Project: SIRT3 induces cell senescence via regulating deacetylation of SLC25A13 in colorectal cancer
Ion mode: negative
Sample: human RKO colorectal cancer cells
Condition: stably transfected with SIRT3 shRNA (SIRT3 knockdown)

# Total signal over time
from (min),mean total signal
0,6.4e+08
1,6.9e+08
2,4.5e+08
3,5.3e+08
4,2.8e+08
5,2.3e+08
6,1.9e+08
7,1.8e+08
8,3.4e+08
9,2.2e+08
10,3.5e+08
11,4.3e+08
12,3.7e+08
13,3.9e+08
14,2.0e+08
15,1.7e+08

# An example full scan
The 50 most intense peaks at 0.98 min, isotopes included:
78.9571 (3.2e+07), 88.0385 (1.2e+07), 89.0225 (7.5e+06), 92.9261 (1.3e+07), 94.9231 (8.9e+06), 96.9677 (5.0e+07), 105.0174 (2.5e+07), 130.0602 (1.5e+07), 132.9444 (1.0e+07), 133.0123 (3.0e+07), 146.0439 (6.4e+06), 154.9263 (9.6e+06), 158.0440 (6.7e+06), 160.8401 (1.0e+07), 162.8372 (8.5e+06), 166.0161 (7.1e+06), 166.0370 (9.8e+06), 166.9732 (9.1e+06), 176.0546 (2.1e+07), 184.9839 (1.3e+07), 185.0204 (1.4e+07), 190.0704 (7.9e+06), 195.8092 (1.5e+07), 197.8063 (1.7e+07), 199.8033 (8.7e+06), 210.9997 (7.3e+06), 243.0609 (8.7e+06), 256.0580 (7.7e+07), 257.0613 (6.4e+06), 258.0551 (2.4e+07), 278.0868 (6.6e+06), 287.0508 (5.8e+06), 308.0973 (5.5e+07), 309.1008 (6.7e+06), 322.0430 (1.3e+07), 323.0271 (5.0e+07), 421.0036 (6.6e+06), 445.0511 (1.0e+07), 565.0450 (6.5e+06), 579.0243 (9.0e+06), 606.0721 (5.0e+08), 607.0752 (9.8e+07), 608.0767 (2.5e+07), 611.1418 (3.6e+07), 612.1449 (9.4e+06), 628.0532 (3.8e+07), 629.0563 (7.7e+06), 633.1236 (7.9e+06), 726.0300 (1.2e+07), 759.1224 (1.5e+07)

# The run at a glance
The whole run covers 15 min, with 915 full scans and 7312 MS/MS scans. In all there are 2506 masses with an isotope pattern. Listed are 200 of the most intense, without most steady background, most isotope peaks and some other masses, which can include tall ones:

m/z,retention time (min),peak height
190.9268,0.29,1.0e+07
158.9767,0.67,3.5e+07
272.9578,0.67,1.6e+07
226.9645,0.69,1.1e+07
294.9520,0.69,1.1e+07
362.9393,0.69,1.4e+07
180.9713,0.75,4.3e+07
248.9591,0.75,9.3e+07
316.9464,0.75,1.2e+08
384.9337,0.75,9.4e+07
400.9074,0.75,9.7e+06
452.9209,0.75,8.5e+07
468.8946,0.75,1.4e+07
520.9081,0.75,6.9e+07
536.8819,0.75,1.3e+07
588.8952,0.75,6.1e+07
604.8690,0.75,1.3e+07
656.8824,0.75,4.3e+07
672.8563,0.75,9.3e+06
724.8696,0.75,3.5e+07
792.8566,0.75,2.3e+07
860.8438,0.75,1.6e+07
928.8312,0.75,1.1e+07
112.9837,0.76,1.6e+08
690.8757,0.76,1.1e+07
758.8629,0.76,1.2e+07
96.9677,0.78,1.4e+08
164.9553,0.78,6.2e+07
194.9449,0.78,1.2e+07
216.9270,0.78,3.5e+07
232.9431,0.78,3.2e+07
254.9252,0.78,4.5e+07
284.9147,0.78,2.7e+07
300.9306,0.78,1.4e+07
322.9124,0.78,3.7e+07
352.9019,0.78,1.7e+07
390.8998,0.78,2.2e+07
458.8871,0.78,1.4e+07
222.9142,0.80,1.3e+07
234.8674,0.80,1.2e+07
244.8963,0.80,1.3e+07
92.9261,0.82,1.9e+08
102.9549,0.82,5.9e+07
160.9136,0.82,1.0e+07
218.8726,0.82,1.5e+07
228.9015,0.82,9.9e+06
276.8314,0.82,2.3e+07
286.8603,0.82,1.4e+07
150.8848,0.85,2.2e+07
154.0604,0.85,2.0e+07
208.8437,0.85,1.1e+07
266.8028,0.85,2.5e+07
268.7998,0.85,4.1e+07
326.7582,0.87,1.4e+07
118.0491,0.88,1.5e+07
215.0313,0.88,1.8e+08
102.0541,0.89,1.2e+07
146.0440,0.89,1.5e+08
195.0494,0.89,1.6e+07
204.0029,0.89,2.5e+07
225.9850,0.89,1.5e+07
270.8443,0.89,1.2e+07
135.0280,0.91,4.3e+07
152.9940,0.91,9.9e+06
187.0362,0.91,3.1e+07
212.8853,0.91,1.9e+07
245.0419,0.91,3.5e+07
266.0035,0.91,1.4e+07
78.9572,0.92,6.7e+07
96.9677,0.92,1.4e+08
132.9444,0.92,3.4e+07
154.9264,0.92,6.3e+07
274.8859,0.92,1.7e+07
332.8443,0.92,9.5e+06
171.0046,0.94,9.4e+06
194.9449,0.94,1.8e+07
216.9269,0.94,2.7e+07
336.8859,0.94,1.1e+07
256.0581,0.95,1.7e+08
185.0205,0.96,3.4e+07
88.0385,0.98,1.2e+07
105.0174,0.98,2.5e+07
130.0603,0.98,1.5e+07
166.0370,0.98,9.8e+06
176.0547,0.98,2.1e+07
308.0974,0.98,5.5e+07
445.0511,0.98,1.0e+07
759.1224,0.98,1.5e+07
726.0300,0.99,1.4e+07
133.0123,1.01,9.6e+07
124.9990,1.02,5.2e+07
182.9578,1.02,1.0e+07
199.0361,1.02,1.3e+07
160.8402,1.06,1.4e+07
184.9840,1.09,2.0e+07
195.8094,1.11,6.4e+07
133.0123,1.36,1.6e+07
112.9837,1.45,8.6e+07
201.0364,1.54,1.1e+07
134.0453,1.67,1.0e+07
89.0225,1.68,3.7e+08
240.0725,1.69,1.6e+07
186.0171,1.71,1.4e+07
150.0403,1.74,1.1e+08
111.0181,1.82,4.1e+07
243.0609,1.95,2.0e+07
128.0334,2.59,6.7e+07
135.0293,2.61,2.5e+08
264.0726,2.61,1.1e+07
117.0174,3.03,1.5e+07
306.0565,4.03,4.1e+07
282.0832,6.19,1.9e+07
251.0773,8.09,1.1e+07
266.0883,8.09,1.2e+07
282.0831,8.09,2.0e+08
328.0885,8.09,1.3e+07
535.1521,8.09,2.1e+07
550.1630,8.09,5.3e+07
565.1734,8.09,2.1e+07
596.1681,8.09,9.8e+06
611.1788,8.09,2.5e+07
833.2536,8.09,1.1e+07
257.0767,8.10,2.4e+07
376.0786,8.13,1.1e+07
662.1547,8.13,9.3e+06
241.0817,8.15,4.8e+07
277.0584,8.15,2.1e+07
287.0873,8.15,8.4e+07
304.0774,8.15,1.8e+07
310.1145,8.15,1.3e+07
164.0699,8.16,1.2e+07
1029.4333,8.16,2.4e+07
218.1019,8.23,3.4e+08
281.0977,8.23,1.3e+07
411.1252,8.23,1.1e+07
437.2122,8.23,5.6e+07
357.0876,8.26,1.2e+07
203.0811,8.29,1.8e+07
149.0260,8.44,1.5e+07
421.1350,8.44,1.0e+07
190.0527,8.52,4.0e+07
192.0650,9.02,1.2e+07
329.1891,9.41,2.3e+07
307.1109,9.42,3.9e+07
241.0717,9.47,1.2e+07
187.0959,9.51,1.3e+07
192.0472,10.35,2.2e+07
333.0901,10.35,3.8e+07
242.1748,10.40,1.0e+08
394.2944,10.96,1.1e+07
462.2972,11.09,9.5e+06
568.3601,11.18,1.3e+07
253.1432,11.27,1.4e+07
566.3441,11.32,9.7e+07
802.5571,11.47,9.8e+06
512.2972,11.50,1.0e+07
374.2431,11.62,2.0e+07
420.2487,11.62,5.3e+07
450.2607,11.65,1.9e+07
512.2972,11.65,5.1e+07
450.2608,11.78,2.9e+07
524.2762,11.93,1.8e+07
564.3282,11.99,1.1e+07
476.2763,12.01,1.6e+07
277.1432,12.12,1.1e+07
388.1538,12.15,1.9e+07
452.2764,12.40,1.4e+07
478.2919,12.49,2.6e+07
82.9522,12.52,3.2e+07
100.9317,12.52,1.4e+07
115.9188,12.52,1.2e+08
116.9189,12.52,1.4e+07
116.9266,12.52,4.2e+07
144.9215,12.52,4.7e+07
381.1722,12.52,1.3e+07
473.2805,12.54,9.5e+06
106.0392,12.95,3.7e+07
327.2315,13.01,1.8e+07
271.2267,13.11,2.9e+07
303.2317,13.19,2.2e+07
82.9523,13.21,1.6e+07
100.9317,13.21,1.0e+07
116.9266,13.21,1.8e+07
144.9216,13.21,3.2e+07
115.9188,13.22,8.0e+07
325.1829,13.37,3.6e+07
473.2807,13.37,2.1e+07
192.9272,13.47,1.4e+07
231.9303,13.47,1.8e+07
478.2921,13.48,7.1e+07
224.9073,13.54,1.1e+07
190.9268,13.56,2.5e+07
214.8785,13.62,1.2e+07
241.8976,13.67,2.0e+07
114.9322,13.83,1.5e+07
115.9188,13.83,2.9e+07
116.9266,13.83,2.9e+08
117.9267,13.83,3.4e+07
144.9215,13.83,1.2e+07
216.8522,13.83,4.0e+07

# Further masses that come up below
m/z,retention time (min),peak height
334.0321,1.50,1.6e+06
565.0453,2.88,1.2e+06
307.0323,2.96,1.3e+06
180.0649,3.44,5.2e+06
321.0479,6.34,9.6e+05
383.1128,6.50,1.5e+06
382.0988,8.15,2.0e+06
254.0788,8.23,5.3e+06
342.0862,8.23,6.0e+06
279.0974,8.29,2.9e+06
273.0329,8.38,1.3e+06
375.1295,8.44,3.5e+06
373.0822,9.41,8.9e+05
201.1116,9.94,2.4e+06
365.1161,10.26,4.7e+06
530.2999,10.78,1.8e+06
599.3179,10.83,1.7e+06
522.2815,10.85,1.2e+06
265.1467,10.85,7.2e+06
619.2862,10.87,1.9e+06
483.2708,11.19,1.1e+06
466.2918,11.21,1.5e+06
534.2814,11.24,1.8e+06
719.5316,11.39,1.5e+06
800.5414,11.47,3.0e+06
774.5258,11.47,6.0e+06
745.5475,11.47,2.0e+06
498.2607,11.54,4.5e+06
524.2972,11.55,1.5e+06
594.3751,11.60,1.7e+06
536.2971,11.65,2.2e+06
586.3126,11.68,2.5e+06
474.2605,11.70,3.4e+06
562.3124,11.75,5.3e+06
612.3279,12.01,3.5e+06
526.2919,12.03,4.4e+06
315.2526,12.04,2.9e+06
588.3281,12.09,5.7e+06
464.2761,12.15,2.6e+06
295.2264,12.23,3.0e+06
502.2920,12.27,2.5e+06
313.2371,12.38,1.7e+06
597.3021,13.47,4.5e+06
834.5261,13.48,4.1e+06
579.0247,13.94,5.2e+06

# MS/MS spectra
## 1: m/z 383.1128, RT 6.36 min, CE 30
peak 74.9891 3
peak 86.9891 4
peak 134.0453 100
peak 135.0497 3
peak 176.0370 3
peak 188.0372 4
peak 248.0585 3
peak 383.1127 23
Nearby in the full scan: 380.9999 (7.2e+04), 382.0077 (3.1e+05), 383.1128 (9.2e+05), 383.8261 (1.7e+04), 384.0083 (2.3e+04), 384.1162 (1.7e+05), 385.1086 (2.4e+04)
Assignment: [M-H]-, C14H20N6O5S, Nc1ncnc2c1ncn2C1OC(CSCCC(N)C(=O)O)C(O)C1O, S-adenosylhomocysteine [level 2]. Class: 5-deoxyribonucleosides.
Peaks:
383.1127 C14H19N6O5S- precursor
248.0585 C9H14NO5S- (loss of C5H5N5)
188.0372 C7H10NO3S- (loss of C7H9N5O2)
176.0370 C6H10NO3S-
134.0453 C4H8NO4-

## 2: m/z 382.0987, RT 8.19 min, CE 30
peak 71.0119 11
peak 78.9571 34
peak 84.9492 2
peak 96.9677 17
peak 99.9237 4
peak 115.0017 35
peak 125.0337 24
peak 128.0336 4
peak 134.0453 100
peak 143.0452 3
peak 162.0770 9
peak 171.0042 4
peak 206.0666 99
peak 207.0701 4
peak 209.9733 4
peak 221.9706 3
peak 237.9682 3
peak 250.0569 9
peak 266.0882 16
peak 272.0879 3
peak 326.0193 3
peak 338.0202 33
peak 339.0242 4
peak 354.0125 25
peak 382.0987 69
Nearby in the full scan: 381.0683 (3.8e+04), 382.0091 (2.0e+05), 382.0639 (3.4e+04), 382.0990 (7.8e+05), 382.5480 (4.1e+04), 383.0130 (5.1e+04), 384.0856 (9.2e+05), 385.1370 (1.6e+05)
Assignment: Level 3: C14H17N5O8 | [M-H]- | S-N6-succinyladenosine or isomer | O=C(O)CC(Nc1ncnc2c1ncn2C1OC(CO)C(O)C1O)C(=O)O. Compound class: Purine nucleosides.
Peaks:
382.0987 C14H16N5O8- precursor
266.0882 C10H12N5O4- (loss of C4H4O4)
250.0569 C9H8N5O4- (loss of C5H8O4)
206.0666 C8H8N5O2- (loss of C6H8O6)
134.0453 C4H8NO4-

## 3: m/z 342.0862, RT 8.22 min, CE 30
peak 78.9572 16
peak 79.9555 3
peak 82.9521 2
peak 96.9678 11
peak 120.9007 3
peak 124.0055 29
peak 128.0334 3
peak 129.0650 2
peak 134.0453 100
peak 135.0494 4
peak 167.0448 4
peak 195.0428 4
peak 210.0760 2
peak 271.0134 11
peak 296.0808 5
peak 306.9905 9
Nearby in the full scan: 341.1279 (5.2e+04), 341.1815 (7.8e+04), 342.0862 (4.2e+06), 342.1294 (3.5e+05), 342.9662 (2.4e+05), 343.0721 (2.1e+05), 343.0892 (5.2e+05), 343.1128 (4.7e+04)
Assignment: [M+HCOO]- of C11H15N5O3S; best candidate, uncertain: 5'-methylthioadenosine, CSCC1OC(n2cnc3c(N)ncnc32)C(O)C1O. (p = 0.60).
Candidates for C11H15N5O3S [M+HCOO]-, with the chance of each:
5'-methylthioadenosine, CSCC1OC(n2cnc3c(N)ncnc32)C(O)C1O, p=0.60
not listed, p=0.40
Peaks:
296.0808 C11H14N5O3S- (loss of CH2O2)
271.0134 C8H7N4O5S- (loss of C4H9N)
167.0448 C7H7N2O3- (loss of C5H9N3O2S)
134.0453 C4H8NO4-

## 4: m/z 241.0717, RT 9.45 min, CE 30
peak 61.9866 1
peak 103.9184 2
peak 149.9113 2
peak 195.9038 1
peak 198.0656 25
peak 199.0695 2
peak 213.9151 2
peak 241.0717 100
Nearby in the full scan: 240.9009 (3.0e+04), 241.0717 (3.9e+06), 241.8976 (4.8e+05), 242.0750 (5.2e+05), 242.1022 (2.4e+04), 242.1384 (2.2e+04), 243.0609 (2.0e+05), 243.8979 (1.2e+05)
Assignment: [M-H]- of C12H10N4O2; best candidate, uncertain: lumichrome, Cc1cc2nc3[nH]c(=O)[nH]c(=O)c3nc2cc1C. (p = 0.59).
Candidates for C12H10N4O2 [M-H]-, with the chance of each:
lumichrome, Cc1cc2nc3[nH]c(=O)[nH]c(=O)c3nc2cc1C, p=0.59
not listed, p=0.41
Peaks:
241.0717 C12H9N4O2- precursor
198.0656 C11H8N3O- (loss of HNCO)

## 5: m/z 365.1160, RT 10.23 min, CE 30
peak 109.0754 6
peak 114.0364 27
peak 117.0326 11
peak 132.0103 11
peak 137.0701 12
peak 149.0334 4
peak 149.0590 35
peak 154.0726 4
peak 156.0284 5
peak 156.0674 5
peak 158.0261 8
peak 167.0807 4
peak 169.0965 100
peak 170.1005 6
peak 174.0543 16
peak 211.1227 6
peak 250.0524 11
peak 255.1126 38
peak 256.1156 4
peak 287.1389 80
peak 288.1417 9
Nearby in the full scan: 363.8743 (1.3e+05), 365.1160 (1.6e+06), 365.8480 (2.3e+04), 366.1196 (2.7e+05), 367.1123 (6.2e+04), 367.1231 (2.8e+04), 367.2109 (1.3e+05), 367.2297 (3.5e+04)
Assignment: [M-H]- of C17H22N2O5S; best candidate, uncertain: COC(=O)C(NC(=O)Cc1ccccc1)C1NC(C(=O)O)C(C)(C)S1. (p = 0.52). Likely class: Carboxylic acids and derivatives.
Candidates for C17H22N2O5S [M-H]-, with the chance of each:
COC(=O)C(NC(=O)Cc1ccccc1)C1NC(C(=O)O)C(C)(C)S1, p=0.52
COC(=O)C(=CNC(C(=O)O)C(C)(C)S)NC(=O)Cc1ccccc1, p=0.06
not listed, p=0.42
Peaks:
287.1389 C16H19N2O3- (loss of CH2O2S)
255.1126 C15H15N2O2- (loss of C2H6O3S)
250.0524 C12H12NO3S- (loss of C5H9NO2)
211.1227 C14H15N2- (loss of C3H6O5S)
174.0543 C10H8NO2- (loss of C7H13NO3S)
169.0965 C8H13N2O2- (loss of C9H8O3S)
167.0807 C8H11N2O2- (loss of C9H10O3S)
158.0261 C6H8NO2S-
156.0284 C6H6NO4-
149.0590 C9H9O2-

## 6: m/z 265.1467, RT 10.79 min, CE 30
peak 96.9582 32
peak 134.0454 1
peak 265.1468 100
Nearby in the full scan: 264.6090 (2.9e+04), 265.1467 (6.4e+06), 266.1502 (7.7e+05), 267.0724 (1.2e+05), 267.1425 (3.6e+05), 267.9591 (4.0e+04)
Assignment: Likely Dodecyl sulfate, CCCCCCCCCCCCOS(=O)(=O)O or a close isomer (C12H26O4S, [M-H]-).

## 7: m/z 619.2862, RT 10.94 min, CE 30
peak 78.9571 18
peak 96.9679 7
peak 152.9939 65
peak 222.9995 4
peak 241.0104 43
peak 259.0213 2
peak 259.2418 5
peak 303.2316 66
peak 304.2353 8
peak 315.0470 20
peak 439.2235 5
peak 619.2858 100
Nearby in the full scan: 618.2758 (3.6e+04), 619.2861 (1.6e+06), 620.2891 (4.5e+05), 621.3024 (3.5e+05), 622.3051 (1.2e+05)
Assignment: Lipid: LPI 20:4 (C29H49O12P, [M-H]-). Double-bond position and branching are not determined.
Peaks:
619.2858 C29H48O12P- precursor
439.2235 C23H36O6P- (loss of C6H12O6)
315.0470 C9H16O10P-
303.2316 C20H31O2-
259.2418 C19H31-
241.0104 C6H10O8P-
222.9995 C6H8O7P-
152.9939 C3H6O5P-

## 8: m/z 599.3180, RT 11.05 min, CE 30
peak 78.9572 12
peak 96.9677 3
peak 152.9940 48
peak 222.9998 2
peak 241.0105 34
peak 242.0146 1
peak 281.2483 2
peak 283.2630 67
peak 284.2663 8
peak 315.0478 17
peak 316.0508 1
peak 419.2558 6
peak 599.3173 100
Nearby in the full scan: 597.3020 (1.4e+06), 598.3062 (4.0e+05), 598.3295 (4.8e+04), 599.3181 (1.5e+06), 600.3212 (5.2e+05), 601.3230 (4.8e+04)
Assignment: Lipid: LPI 18:0 (C27H53O12P, [M-H]-). Branching and the place of the chain on the backbone are not determined.
Peaks:
599.3173 C27H52O12P- precursor
283.2630 C18H35O2-
241.0105 C6H10O8P-
152.9940 C3H6O5P-

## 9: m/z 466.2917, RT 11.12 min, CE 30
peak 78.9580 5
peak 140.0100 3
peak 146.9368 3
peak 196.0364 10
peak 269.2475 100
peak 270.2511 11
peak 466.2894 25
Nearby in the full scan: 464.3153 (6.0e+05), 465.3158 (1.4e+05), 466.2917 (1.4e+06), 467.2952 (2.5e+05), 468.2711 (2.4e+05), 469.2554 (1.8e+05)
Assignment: LPE 17:0, C22H46NO7P, [M-H]-; lysophosphatidylethanolamine by its class-specific fragments. The spectrum gives chain length, not branching or attachment site.
Peaks:
466.2894 C22H45NO7P- precursor
269.2475 C17H33O2- (loss of C5H12NO5P)
196.0364 C5H11NO5P-
78.9580 O3P-

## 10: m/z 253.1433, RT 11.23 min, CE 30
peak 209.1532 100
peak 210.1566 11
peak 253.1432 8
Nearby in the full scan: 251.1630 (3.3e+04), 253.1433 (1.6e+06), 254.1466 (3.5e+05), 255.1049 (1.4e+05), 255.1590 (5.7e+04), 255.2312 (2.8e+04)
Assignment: Likely C=C1C(=O)OC(CCCCCCCC)C1C(=O)O (C14H22O4, [M-H]-). (p = 0.81).
Candidates for C14H22O4 [M-H]-, with the chance of each:
C=C1C(=O)OC(CCCCCCCC)C1C(=O)O, p=0.81
not listed, p=0.19
Peaks:
253.1432 C14H21O4- precursor
209.1532 C13H21O2- (loss of CO2)

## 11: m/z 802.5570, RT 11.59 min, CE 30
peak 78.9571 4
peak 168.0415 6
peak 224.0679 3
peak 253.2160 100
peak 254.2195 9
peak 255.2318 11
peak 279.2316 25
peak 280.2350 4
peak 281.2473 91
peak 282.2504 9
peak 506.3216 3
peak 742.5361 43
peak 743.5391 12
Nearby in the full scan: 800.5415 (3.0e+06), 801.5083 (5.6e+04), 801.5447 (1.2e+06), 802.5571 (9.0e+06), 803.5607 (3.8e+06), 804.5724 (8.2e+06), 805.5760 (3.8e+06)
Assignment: PC 16:1_18:1, C42H80NO8P, [M+HCOO]-; phosphatidylcholine by its class-specific fragments.
Peaks:
742.5361 C41H77NO8P- (loss of C2H4O2)
281.2473 C18H33O2-
279.2316 C18H31O2-
255.2318 C16H31O2-
253.2160 C16H29O2-
168.0415 C4H11NO4P-

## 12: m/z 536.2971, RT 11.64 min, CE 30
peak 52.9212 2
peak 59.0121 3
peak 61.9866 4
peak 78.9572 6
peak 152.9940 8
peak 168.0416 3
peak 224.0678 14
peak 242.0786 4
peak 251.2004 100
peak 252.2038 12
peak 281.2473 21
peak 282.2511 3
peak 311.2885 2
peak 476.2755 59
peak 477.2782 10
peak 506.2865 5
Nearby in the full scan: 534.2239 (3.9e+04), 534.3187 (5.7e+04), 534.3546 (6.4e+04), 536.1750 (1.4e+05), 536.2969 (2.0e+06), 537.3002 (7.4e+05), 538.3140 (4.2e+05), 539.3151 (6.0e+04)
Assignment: LPC 16:2, C24H46NO7P, [M+HCOO]-; lysophosphatidylcholine by its class-specific fragments. Double-bond position and branching are not determined.
Peaks:
506.2865 C24H45NO8P- (loss of CH2O)
476.2755 C23H43NO7P- (loss of C2H4O2)
251.2004 C16H27O2-
224.0678 C7H15NO5P-
152.9940 C3H6O5P-

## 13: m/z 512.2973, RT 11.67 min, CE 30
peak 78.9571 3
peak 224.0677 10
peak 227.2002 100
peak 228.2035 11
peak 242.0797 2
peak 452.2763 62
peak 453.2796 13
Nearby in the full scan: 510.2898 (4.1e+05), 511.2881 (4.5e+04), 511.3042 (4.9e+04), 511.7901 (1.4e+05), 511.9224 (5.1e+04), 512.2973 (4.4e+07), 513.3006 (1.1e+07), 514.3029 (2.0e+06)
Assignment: Lipid: LPC 14:0 (C22H46NO7P, [M+HCOO]-).
Peaks:
452.2763 C21H43NO7P- (loss of C2H4O2)
227.2002 C14H27O2-
224.0677 C7H15NO5P-

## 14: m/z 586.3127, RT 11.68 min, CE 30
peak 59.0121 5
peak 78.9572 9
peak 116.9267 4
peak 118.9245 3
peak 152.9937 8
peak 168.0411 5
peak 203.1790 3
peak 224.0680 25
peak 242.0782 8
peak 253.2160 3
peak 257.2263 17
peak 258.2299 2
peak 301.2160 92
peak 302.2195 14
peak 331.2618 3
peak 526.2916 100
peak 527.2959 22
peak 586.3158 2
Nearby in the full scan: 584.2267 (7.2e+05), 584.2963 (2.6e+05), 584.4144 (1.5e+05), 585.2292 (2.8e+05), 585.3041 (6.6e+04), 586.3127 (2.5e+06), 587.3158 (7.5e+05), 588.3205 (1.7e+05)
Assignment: LPC 20:5, C28H48NO7P, [M+HCOO]-; lysophosphatidylcholine by its class-specific fragments.
Peaks:
586.3158 C29H49NO9P- precursor
526.2916 C27H45NO7P- (loss of C2H4O2)
301.2160 C20H29O2-
257.2263 C19H29-
242.0782 C7H17NO6P-
224.0680 C7H15NO5P-
168.0411 C4H11NO4P-

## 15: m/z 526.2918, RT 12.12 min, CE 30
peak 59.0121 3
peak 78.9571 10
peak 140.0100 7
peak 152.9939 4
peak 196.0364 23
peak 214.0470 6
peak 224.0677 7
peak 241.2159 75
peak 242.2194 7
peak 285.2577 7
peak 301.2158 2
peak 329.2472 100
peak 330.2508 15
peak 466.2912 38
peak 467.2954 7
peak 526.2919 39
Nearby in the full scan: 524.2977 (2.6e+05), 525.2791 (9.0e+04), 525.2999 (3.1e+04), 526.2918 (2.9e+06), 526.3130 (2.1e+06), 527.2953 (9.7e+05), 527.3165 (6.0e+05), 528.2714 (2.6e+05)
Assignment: Fragments are those of a lysophosphatidylethanolamine. Mass fits LPE 22:5, C27H46NO7P, as [M-H]-.
Peaks:
526.2919 C27H45NO7P- precursor
329.2472 C22H33O2- (loss of C5H12NO5P)
285.2577 C21H33-
241.2159 C15H29O2-
224.0677 C7H15NO5P-
214.0470 C5H13NO6P-
196.0364 C5H11NO5P-
152.9939 C3H6O5P-
140.0100 C2H7NO4P-

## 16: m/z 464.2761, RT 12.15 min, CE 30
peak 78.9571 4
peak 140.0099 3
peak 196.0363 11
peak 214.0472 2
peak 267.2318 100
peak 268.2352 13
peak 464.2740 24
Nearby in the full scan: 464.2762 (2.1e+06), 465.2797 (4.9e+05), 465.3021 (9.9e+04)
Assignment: [M-H]- of LPE 17:1, C22H44NO7P (rule-based lipid annotation).
Peaks:
464.2740 C22H43NO7P- precursor
267.2318 C17H31O2- (loss of C5H12NO5P)
196.0363 C5H11NO5P-

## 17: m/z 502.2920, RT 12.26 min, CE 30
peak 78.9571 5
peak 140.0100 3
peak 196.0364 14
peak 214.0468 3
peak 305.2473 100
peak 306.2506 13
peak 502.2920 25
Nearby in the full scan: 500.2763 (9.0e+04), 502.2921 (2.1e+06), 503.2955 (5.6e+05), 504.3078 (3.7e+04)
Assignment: LPE 20:3, C25H46NO7P, [M-H]-; lysophosphatidylethanolamine by its class-specific fragments.
Peaks:
502.2920 C25H45NO7P- precursor
305.2473 C20H33O2- (loss of C5H12NO5P)
196.0364 C5H11NO5P-

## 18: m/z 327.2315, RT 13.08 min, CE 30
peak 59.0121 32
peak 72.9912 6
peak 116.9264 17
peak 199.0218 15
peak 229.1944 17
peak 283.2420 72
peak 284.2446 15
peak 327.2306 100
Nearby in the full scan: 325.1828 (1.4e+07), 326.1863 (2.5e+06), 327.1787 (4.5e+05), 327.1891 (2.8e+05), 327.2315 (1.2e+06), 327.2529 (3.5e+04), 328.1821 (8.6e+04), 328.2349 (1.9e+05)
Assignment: Lipid FA 22:6 (C22H32O2, [M-H]-); chains and positions are not fixed. A better scan would help confirm this. (p = 0.93).
Peaks:
327.2306 C22H31O2- precursor
283.2420 C21H31- (loss of CO2)
229.1944 C17H25- (loss of C5H6O2)

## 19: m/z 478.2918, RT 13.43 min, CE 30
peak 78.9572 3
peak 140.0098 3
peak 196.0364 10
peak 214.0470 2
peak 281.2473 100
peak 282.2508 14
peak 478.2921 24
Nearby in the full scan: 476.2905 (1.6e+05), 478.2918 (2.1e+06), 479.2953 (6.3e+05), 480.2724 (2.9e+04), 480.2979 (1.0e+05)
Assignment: LPE 18:1, C23H46NO7P, [M-H]-; lysophosphatidylethanolamine by its class-specific fragments. The chain is known only by its carbons and double bonds.
Peaks:
478.2921 C23H45NO7P- precursor
281.2473 C18H33O2- (loss of C5H12NO5P)
196.0364 C5H11NO5P-

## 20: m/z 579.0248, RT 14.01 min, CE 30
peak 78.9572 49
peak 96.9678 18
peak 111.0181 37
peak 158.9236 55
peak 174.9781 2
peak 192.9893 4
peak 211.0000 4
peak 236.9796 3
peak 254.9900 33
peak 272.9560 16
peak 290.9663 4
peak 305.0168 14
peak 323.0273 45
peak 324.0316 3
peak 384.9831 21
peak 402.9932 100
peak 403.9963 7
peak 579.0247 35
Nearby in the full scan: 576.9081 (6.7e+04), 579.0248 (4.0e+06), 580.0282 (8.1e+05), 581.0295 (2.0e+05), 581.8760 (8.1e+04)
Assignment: C15H22N2O18P2, seen as [M-H]-. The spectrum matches Uridine 5'-diphosphoglucuronic acid, O=C(O)C1OC(OP(=O)(O)OP(=O)(O)OCC2OC(n3ccc(=O)[nH]c3=O)C(O)C2O)C(O)C(O)C1O (MSI level 2). Regioisomers cannot be ruled out by MS2. Class: Nucleosides, nucleotides, and analogues > Pyrimidine nucleotides.
Peaks:
579.0247 C15H21N2O18P2- precursor
402.9932 C9H13N2O12P2- (loss of C6H8O6)
290.9663 C5H9O10P2-
254.9900 C6H8O9P-
236.9796 C6H6O8P-
211.0000 C5H8O7P-
192.9893 C5H6O6P-

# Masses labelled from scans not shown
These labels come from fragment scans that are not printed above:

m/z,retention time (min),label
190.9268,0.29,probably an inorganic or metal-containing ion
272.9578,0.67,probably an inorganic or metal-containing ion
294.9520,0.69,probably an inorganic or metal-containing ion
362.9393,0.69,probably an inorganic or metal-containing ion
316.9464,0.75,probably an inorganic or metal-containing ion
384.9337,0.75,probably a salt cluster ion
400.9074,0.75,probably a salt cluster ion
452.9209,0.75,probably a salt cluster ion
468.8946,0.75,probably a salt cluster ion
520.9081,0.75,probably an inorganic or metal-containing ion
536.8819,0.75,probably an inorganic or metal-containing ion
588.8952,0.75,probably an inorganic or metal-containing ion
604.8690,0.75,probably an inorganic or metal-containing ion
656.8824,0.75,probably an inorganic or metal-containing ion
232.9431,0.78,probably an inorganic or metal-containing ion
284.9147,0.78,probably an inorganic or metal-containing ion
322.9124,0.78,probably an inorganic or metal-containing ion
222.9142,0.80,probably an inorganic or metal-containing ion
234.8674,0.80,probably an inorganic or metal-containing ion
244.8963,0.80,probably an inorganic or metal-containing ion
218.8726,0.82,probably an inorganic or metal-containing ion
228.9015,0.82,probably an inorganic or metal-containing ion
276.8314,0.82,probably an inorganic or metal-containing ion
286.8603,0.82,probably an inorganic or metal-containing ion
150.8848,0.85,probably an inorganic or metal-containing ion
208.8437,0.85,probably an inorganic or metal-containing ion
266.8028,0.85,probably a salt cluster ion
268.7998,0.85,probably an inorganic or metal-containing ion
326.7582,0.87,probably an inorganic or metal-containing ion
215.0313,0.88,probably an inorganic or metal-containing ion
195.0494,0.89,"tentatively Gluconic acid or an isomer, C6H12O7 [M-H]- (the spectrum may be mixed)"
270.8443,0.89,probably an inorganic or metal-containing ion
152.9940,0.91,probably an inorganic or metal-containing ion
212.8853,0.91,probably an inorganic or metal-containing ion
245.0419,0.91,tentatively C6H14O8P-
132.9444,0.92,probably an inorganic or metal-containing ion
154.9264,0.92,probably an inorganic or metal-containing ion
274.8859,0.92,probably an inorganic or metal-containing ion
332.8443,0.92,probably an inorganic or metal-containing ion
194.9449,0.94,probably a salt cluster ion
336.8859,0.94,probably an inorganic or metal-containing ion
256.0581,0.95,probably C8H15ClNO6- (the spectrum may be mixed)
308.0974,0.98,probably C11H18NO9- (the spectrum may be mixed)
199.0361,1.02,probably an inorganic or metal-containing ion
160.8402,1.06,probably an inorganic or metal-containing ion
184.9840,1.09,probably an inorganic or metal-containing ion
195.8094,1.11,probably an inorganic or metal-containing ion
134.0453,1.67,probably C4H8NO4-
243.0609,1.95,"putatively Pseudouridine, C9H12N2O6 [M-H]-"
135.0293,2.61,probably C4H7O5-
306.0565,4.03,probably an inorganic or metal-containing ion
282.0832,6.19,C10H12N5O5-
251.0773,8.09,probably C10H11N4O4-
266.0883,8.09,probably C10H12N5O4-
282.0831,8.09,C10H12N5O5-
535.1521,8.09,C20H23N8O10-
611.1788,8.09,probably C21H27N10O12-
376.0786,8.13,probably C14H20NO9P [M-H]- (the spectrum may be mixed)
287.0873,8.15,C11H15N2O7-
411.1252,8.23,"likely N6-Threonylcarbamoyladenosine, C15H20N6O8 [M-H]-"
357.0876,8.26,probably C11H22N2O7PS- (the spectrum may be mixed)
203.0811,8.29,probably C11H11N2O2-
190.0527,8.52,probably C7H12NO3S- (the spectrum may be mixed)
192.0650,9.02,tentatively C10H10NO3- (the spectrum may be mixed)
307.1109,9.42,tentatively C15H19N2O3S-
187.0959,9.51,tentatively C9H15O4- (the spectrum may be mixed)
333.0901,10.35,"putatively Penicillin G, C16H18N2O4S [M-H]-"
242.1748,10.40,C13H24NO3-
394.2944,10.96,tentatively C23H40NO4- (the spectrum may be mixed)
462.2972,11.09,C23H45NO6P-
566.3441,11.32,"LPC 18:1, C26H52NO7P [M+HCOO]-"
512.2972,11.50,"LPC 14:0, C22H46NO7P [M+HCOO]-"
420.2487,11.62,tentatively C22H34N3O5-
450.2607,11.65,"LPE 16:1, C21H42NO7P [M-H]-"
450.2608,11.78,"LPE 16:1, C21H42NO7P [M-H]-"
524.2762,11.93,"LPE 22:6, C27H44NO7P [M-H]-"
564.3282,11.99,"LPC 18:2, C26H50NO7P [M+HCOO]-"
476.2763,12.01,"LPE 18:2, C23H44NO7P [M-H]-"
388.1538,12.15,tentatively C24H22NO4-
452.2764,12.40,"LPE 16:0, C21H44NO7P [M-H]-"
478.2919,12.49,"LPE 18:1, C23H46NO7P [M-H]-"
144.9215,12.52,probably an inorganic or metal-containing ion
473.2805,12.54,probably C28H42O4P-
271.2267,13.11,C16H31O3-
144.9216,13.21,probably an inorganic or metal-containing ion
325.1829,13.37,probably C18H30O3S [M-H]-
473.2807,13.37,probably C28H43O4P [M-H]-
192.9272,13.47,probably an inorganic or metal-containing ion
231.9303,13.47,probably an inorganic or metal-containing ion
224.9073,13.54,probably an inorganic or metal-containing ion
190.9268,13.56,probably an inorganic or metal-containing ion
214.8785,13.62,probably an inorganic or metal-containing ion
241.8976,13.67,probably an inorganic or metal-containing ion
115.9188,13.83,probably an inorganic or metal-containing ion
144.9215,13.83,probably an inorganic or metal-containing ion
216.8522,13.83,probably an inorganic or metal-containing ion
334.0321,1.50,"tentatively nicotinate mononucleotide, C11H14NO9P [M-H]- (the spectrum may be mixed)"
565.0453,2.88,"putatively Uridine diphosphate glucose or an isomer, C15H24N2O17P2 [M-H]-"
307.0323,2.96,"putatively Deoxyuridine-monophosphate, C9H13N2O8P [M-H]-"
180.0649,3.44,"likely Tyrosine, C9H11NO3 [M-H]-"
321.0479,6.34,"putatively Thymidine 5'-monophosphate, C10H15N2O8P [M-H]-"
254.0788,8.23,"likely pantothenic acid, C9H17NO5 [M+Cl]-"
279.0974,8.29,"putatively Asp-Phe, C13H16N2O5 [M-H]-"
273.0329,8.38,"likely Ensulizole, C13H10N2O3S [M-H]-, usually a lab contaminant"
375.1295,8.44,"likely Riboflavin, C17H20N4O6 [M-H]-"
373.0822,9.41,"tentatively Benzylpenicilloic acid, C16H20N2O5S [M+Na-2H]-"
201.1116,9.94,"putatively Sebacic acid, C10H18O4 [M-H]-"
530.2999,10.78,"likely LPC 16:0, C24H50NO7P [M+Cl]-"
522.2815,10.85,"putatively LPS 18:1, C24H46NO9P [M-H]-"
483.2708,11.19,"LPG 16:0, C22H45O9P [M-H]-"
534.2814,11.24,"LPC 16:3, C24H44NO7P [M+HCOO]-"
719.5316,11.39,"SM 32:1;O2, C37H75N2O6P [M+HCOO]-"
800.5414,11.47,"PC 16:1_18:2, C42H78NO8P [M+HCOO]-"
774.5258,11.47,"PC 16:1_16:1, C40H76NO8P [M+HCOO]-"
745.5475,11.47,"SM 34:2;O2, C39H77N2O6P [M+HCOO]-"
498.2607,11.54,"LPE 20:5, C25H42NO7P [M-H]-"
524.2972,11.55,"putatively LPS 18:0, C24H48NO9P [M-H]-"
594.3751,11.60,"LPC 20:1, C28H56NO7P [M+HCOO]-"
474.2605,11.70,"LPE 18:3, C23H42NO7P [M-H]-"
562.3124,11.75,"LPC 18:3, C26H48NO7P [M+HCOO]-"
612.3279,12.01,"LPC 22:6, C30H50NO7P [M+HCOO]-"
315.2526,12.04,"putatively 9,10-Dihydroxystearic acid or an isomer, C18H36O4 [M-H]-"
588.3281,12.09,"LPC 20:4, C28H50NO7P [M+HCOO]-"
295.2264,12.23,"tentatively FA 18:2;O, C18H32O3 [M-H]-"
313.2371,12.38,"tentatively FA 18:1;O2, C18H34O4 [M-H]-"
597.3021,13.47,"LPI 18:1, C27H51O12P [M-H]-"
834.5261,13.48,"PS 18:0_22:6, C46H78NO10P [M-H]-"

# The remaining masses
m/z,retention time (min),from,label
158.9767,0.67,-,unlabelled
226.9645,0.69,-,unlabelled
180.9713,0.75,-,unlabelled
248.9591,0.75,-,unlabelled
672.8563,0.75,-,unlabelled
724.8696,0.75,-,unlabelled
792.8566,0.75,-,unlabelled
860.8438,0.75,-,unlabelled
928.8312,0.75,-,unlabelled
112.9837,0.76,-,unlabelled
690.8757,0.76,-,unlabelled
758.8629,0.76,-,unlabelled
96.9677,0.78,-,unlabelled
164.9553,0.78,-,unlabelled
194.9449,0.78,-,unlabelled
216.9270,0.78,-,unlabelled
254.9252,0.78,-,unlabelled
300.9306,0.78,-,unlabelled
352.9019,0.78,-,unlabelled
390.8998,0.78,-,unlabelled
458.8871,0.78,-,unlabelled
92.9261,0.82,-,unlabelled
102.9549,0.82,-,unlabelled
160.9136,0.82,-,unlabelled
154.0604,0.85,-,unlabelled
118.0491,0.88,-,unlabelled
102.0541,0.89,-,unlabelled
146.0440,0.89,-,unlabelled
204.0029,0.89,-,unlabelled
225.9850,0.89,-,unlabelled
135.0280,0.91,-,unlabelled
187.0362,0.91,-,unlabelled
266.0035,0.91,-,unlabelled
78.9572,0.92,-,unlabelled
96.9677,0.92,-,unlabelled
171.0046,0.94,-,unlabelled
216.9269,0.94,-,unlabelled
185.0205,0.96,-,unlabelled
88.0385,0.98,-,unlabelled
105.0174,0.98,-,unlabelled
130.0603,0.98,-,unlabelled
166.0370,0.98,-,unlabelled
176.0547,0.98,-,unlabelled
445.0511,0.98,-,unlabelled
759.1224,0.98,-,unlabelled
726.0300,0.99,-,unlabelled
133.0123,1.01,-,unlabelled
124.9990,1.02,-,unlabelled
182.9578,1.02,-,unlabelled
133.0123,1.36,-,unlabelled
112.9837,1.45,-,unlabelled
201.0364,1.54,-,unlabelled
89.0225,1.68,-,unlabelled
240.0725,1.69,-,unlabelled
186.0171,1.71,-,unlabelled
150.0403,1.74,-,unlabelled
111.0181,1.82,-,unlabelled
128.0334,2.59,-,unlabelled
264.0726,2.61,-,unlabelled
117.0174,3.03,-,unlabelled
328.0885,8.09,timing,probably [M+HCOO]- of the molecule that gives 282.0831 (C10H13N5O5)
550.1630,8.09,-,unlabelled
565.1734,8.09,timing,probably [2M-H]- of the molecule that gives 282.0831 (C10H13N5O5)
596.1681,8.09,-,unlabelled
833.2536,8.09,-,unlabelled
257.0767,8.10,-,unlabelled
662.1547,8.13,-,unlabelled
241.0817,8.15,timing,probably [M-H]- of the molecule that gives 287.0873 (C10H14N2O5)
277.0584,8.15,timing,probably [M+Cl]- of the molecule that gives 287.0873 (C10H14N2O5)
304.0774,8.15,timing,probably [M+NO3]- of the molecule that gives 287.0873 (C10H14N2O5)
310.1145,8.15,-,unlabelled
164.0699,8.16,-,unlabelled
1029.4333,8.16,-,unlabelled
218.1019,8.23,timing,probably [M-H]- of the molecule that gives 254.0788 (likely pantothenic acid)
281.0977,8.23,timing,probably [M+NO3]- of the molecule that gives 254.0788 (likely pantothenic acid)
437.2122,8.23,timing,probably [2M-H]- of the molecule that gives 254.0788 (likely pantothenic acid)
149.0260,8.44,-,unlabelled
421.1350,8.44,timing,probably [M+HCOO]- of the molecule that gives 375.1295 (likely Riboflavin)
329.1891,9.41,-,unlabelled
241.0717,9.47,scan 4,"tentatively lumichrome, C12H10N4O2 [M-H]-"
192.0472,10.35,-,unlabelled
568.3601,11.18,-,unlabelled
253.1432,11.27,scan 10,"likely C=C1C(=O)OC(CCCCCCCC)C1C(=O)O, C14H22O4 [M-H]-"
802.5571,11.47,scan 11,"PC 16:1_18:1, C42H80NO8P [M+HCOO]-"
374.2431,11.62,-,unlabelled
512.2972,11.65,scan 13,"LPC 14:0, C22H46NO7P [M+HCOO]-"
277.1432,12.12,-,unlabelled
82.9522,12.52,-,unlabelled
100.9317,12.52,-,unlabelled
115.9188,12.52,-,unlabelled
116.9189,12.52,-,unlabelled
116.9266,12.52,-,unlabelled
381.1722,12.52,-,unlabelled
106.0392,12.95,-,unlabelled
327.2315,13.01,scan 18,"likely FA 22:6, C22H32O2 [M-H]-"
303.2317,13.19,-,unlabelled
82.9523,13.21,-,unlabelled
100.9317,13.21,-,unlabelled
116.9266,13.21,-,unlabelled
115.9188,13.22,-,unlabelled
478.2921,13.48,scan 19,"LPE 18:1, C23H46NO7P [M-H]-"
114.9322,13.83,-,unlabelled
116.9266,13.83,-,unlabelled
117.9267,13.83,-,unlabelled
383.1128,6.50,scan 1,"putatively S-adenosylhomocysteine, C14H20N6O5S [M-H]-"
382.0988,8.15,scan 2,"tentatively S-N6-succinyladenosine or an isomer, C14H17N5O8 [M-H]-"
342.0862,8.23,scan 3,"tentatively 5'-methylthioadenosine, C11H15N5O3S [M+HCOO]-"
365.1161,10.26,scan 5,"tentatively COC(=O)C(NC(=O)Cc1ccccc1)C1NC(C(=O)O)C(C)(C)S1, C17H22N2O5S [M-H]-"
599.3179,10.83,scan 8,"LPI 18:0, C27H53O12P [M-H]-"
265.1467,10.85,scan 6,"likely Dodecyl sulfate or an isomer, C12H26O4S [M-H]-, usually a lab contaminant"
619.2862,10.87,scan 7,"LPI 20:4, C29H49O12P [M-H]-"
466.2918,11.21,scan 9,"LPE 17:0, C22H46NO7P [M-H]-"
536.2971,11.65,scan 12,"LPC 16:2, C24H46NO7P [M+HCOO]-"
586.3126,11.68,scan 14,"LPC 20:5, C28H48NO7P [M+HCOO]-"
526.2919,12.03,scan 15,"LPE 22:5, C27H46NO7P [M-H]-"
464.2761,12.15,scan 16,"LPE 17:1, C22H44NO7P [M-H]-"
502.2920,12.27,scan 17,"LPE 20:3, C25H46NO7P [M-H]-"
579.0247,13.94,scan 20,"putatively Uridine 5'-diphosphoglucuronic acid or an isomer, C15H22N2O18P2 [M-H]-"

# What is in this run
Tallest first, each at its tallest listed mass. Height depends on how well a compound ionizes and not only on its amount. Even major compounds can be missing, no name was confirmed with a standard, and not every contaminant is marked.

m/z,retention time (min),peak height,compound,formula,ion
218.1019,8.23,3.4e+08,likely pantothenic acid,C9H17NO5,probably [M-H]-
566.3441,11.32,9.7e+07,LPC 18:1,C26H52NO7P,[M+HCOO]-
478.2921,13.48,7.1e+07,LPE 18:1,C23H46NO7P,[M-H]-
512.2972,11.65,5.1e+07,LPC 14:0,C22H46NO7P,[M+HCOO]-
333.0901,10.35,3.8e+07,putatively Penicillin G,C16H18N2O4S,[M-H]-
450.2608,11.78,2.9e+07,LPE 16:1,C21H42NO7P,[M-H]-
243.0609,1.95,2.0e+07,putatively Pseudouridine,C9H12N2O6,[M-H]-
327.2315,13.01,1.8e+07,likely FA 22:6,C22H32O2,[M-H]-
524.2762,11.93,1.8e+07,LPE 22:6,C27H44NO7P,[M-H]-
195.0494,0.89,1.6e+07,tentatively Gluconic acid or an isomer (the spectrum may be mixed),C6H12O7,[M-H]-
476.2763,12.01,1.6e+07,LPE 18:2,C23H44NO7P,[M-H]-
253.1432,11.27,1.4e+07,likely C=C1C(=O)OC(CCCCCCCC)C1C(=O)O,C14H22O4,[M-H]-
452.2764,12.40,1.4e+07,LPE 16:0,C21H44NO7P,[M-H]-
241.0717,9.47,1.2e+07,tentatively lumichrome,C12H10N4O2,[M-H]-
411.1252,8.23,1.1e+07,likely N6-Threonylcarbamoyladenosine,C15H20N6O8,[M-H]-
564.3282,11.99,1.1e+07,LPC 18:2,C26H50NO7P,[M+HCOO]-
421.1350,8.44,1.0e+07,likely Riboflavin,C17H20N4O6,probably [M+HCOO]-
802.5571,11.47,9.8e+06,PC 16:1_18:1,C42H80NO8P,[M+HCOO]-
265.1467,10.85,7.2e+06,"likely Dodecyl sulfate or an isomer, usually a lab contaminant",C12H26O4S,[M-H]-
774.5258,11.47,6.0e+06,PC 16:1_16:1,C40H76NO8P,[M+HCOO]-
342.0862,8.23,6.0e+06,tentatively 5'-methylthioadenosine,C11H15N5O3S,[M+HCOO]-
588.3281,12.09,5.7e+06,LPC 20:4,C28H50NO7P,[M+HCOO]-
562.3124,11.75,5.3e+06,LPC 18:3,C26H48NO7P,[M+HCOO]-
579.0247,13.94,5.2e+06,putatively Uridine 5'-diphosphoglucuronic acid or an isomer,C15H22N2O18P2,[M-H]-
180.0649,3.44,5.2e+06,likely Tyrosine,C9H11NO3,[M-H]-
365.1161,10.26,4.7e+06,tentatively COC(=O)C(NC(=O)Cc1ccccc1)C1NC(C(=O)O)C(C)(C)S1,C17H22N2O5S,[M-H]-
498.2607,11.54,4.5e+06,LPE 20:5,C25H42NO7P,[M-H]-
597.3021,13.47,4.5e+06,LPI 18:1,C27H51O12P,[M-H]-
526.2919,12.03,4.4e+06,LPE 22:5,C27H46NO7P,[M-H]-
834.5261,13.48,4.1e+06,PS 18:0_22:6,C46H78NO10P,[M-H]-
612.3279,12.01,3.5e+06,LPC 22:6,C30H50NO7P,[M+HCOO]-
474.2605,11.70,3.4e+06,LPE 18:3,C23H42NO7P,[M-H]-
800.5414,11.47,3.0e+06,PC 16:1_18:2,C42H78NO8P,[M+HCOO]-
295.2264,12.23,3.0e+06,tentatively FA 18:2;O,C18H32O3,[M-H]-
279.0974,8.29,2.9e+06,putatively Asp-Phe,C13H16N2O5,[M-H]-
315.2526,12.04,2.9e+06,"putatively 9,10-Dihydroxystearic acid or an isomer",C18H36O4,[M-H]-
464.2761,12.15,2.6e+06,LPE 17:1,C22H44NO7P,[M-H]-
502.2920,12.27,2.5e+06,LPE 20:3,C25H46NO7P,[M-H]-
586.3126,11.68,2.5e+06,LPC 20:5,C28H48NO7P,[M+HCOO]-
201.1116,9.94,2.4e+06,putatively Sebacic acid,C10H18O4,[M-H]-
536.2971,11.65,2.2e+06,LPC 16:2,C24H46NO7P,[M+HCOO]-
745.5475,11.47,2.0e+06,SM 34:2;O2,C39H77N2O6P,[M+HCOO]-
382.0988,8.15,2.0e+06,tentatively S-N6-succinyladenosine or an isomer,C14H17N5O8,[M-H]-
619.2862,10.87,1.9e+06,LPI 20:4,C29H49O12P,[M-H]-
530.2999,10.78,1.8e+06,likely LPC 16:0,C24H50NO7P,[M+Cl]-
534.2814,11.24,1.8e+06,LPC 16:3,C24H44NO7P,[M+HCOO]-
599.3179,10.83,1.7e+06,LPI 18:0,C27H53O12P,[M-H]-
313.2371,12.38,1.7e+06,tentatively FA 18:1;O2,C18H34O4,[M-H]-
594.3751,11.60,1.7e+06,LPC 20:1,C28H56NO7P,[M+HCOO]-
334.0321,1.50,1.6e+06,tentatively nicotinate mononucleotide (the spectrum may be mixed),C11H14NO9P,[M-H]-
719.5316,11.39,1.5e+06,SM 32:1;O2,C37H75N2O6P,[M+HCOO]-
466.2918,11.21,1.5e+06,LPE 17:0,C22H46NO7P,[M-H]-
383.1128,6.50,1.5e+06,putatively S-adenosylhomocysteine,C14H20N6O5S,[M-H]-
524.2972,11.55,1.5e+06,putatively LPS 18:0,C24H48NO9P,[M-H]-
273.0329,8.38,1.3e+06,"likely Ensulizole, usually a lab contaminant",C13H10N2O3S,[M-H]-
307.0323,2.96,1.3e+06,putatively Deoxyuridine-monophosphate,C9H13N2O8P,[M-H]-
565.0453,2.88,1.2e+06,putatively Uridine diphosphate glucose or an isomer,C15H24N2O17P2,[M-H]-
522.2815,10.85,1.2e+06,putatively LPS 18:1,C24H46NO9P,[M-H]-
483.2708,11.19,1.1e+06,LPG 16:0,C22H45O9P,[M-H]-
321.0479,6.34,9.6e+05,putatively Thymidine 5'-monophosphate,C10H15N2O8P,[M-H]-
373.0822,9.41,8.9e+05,tentatively Benzylpenicilloic acid,C16H20N2O5S,[M+Na-2H]-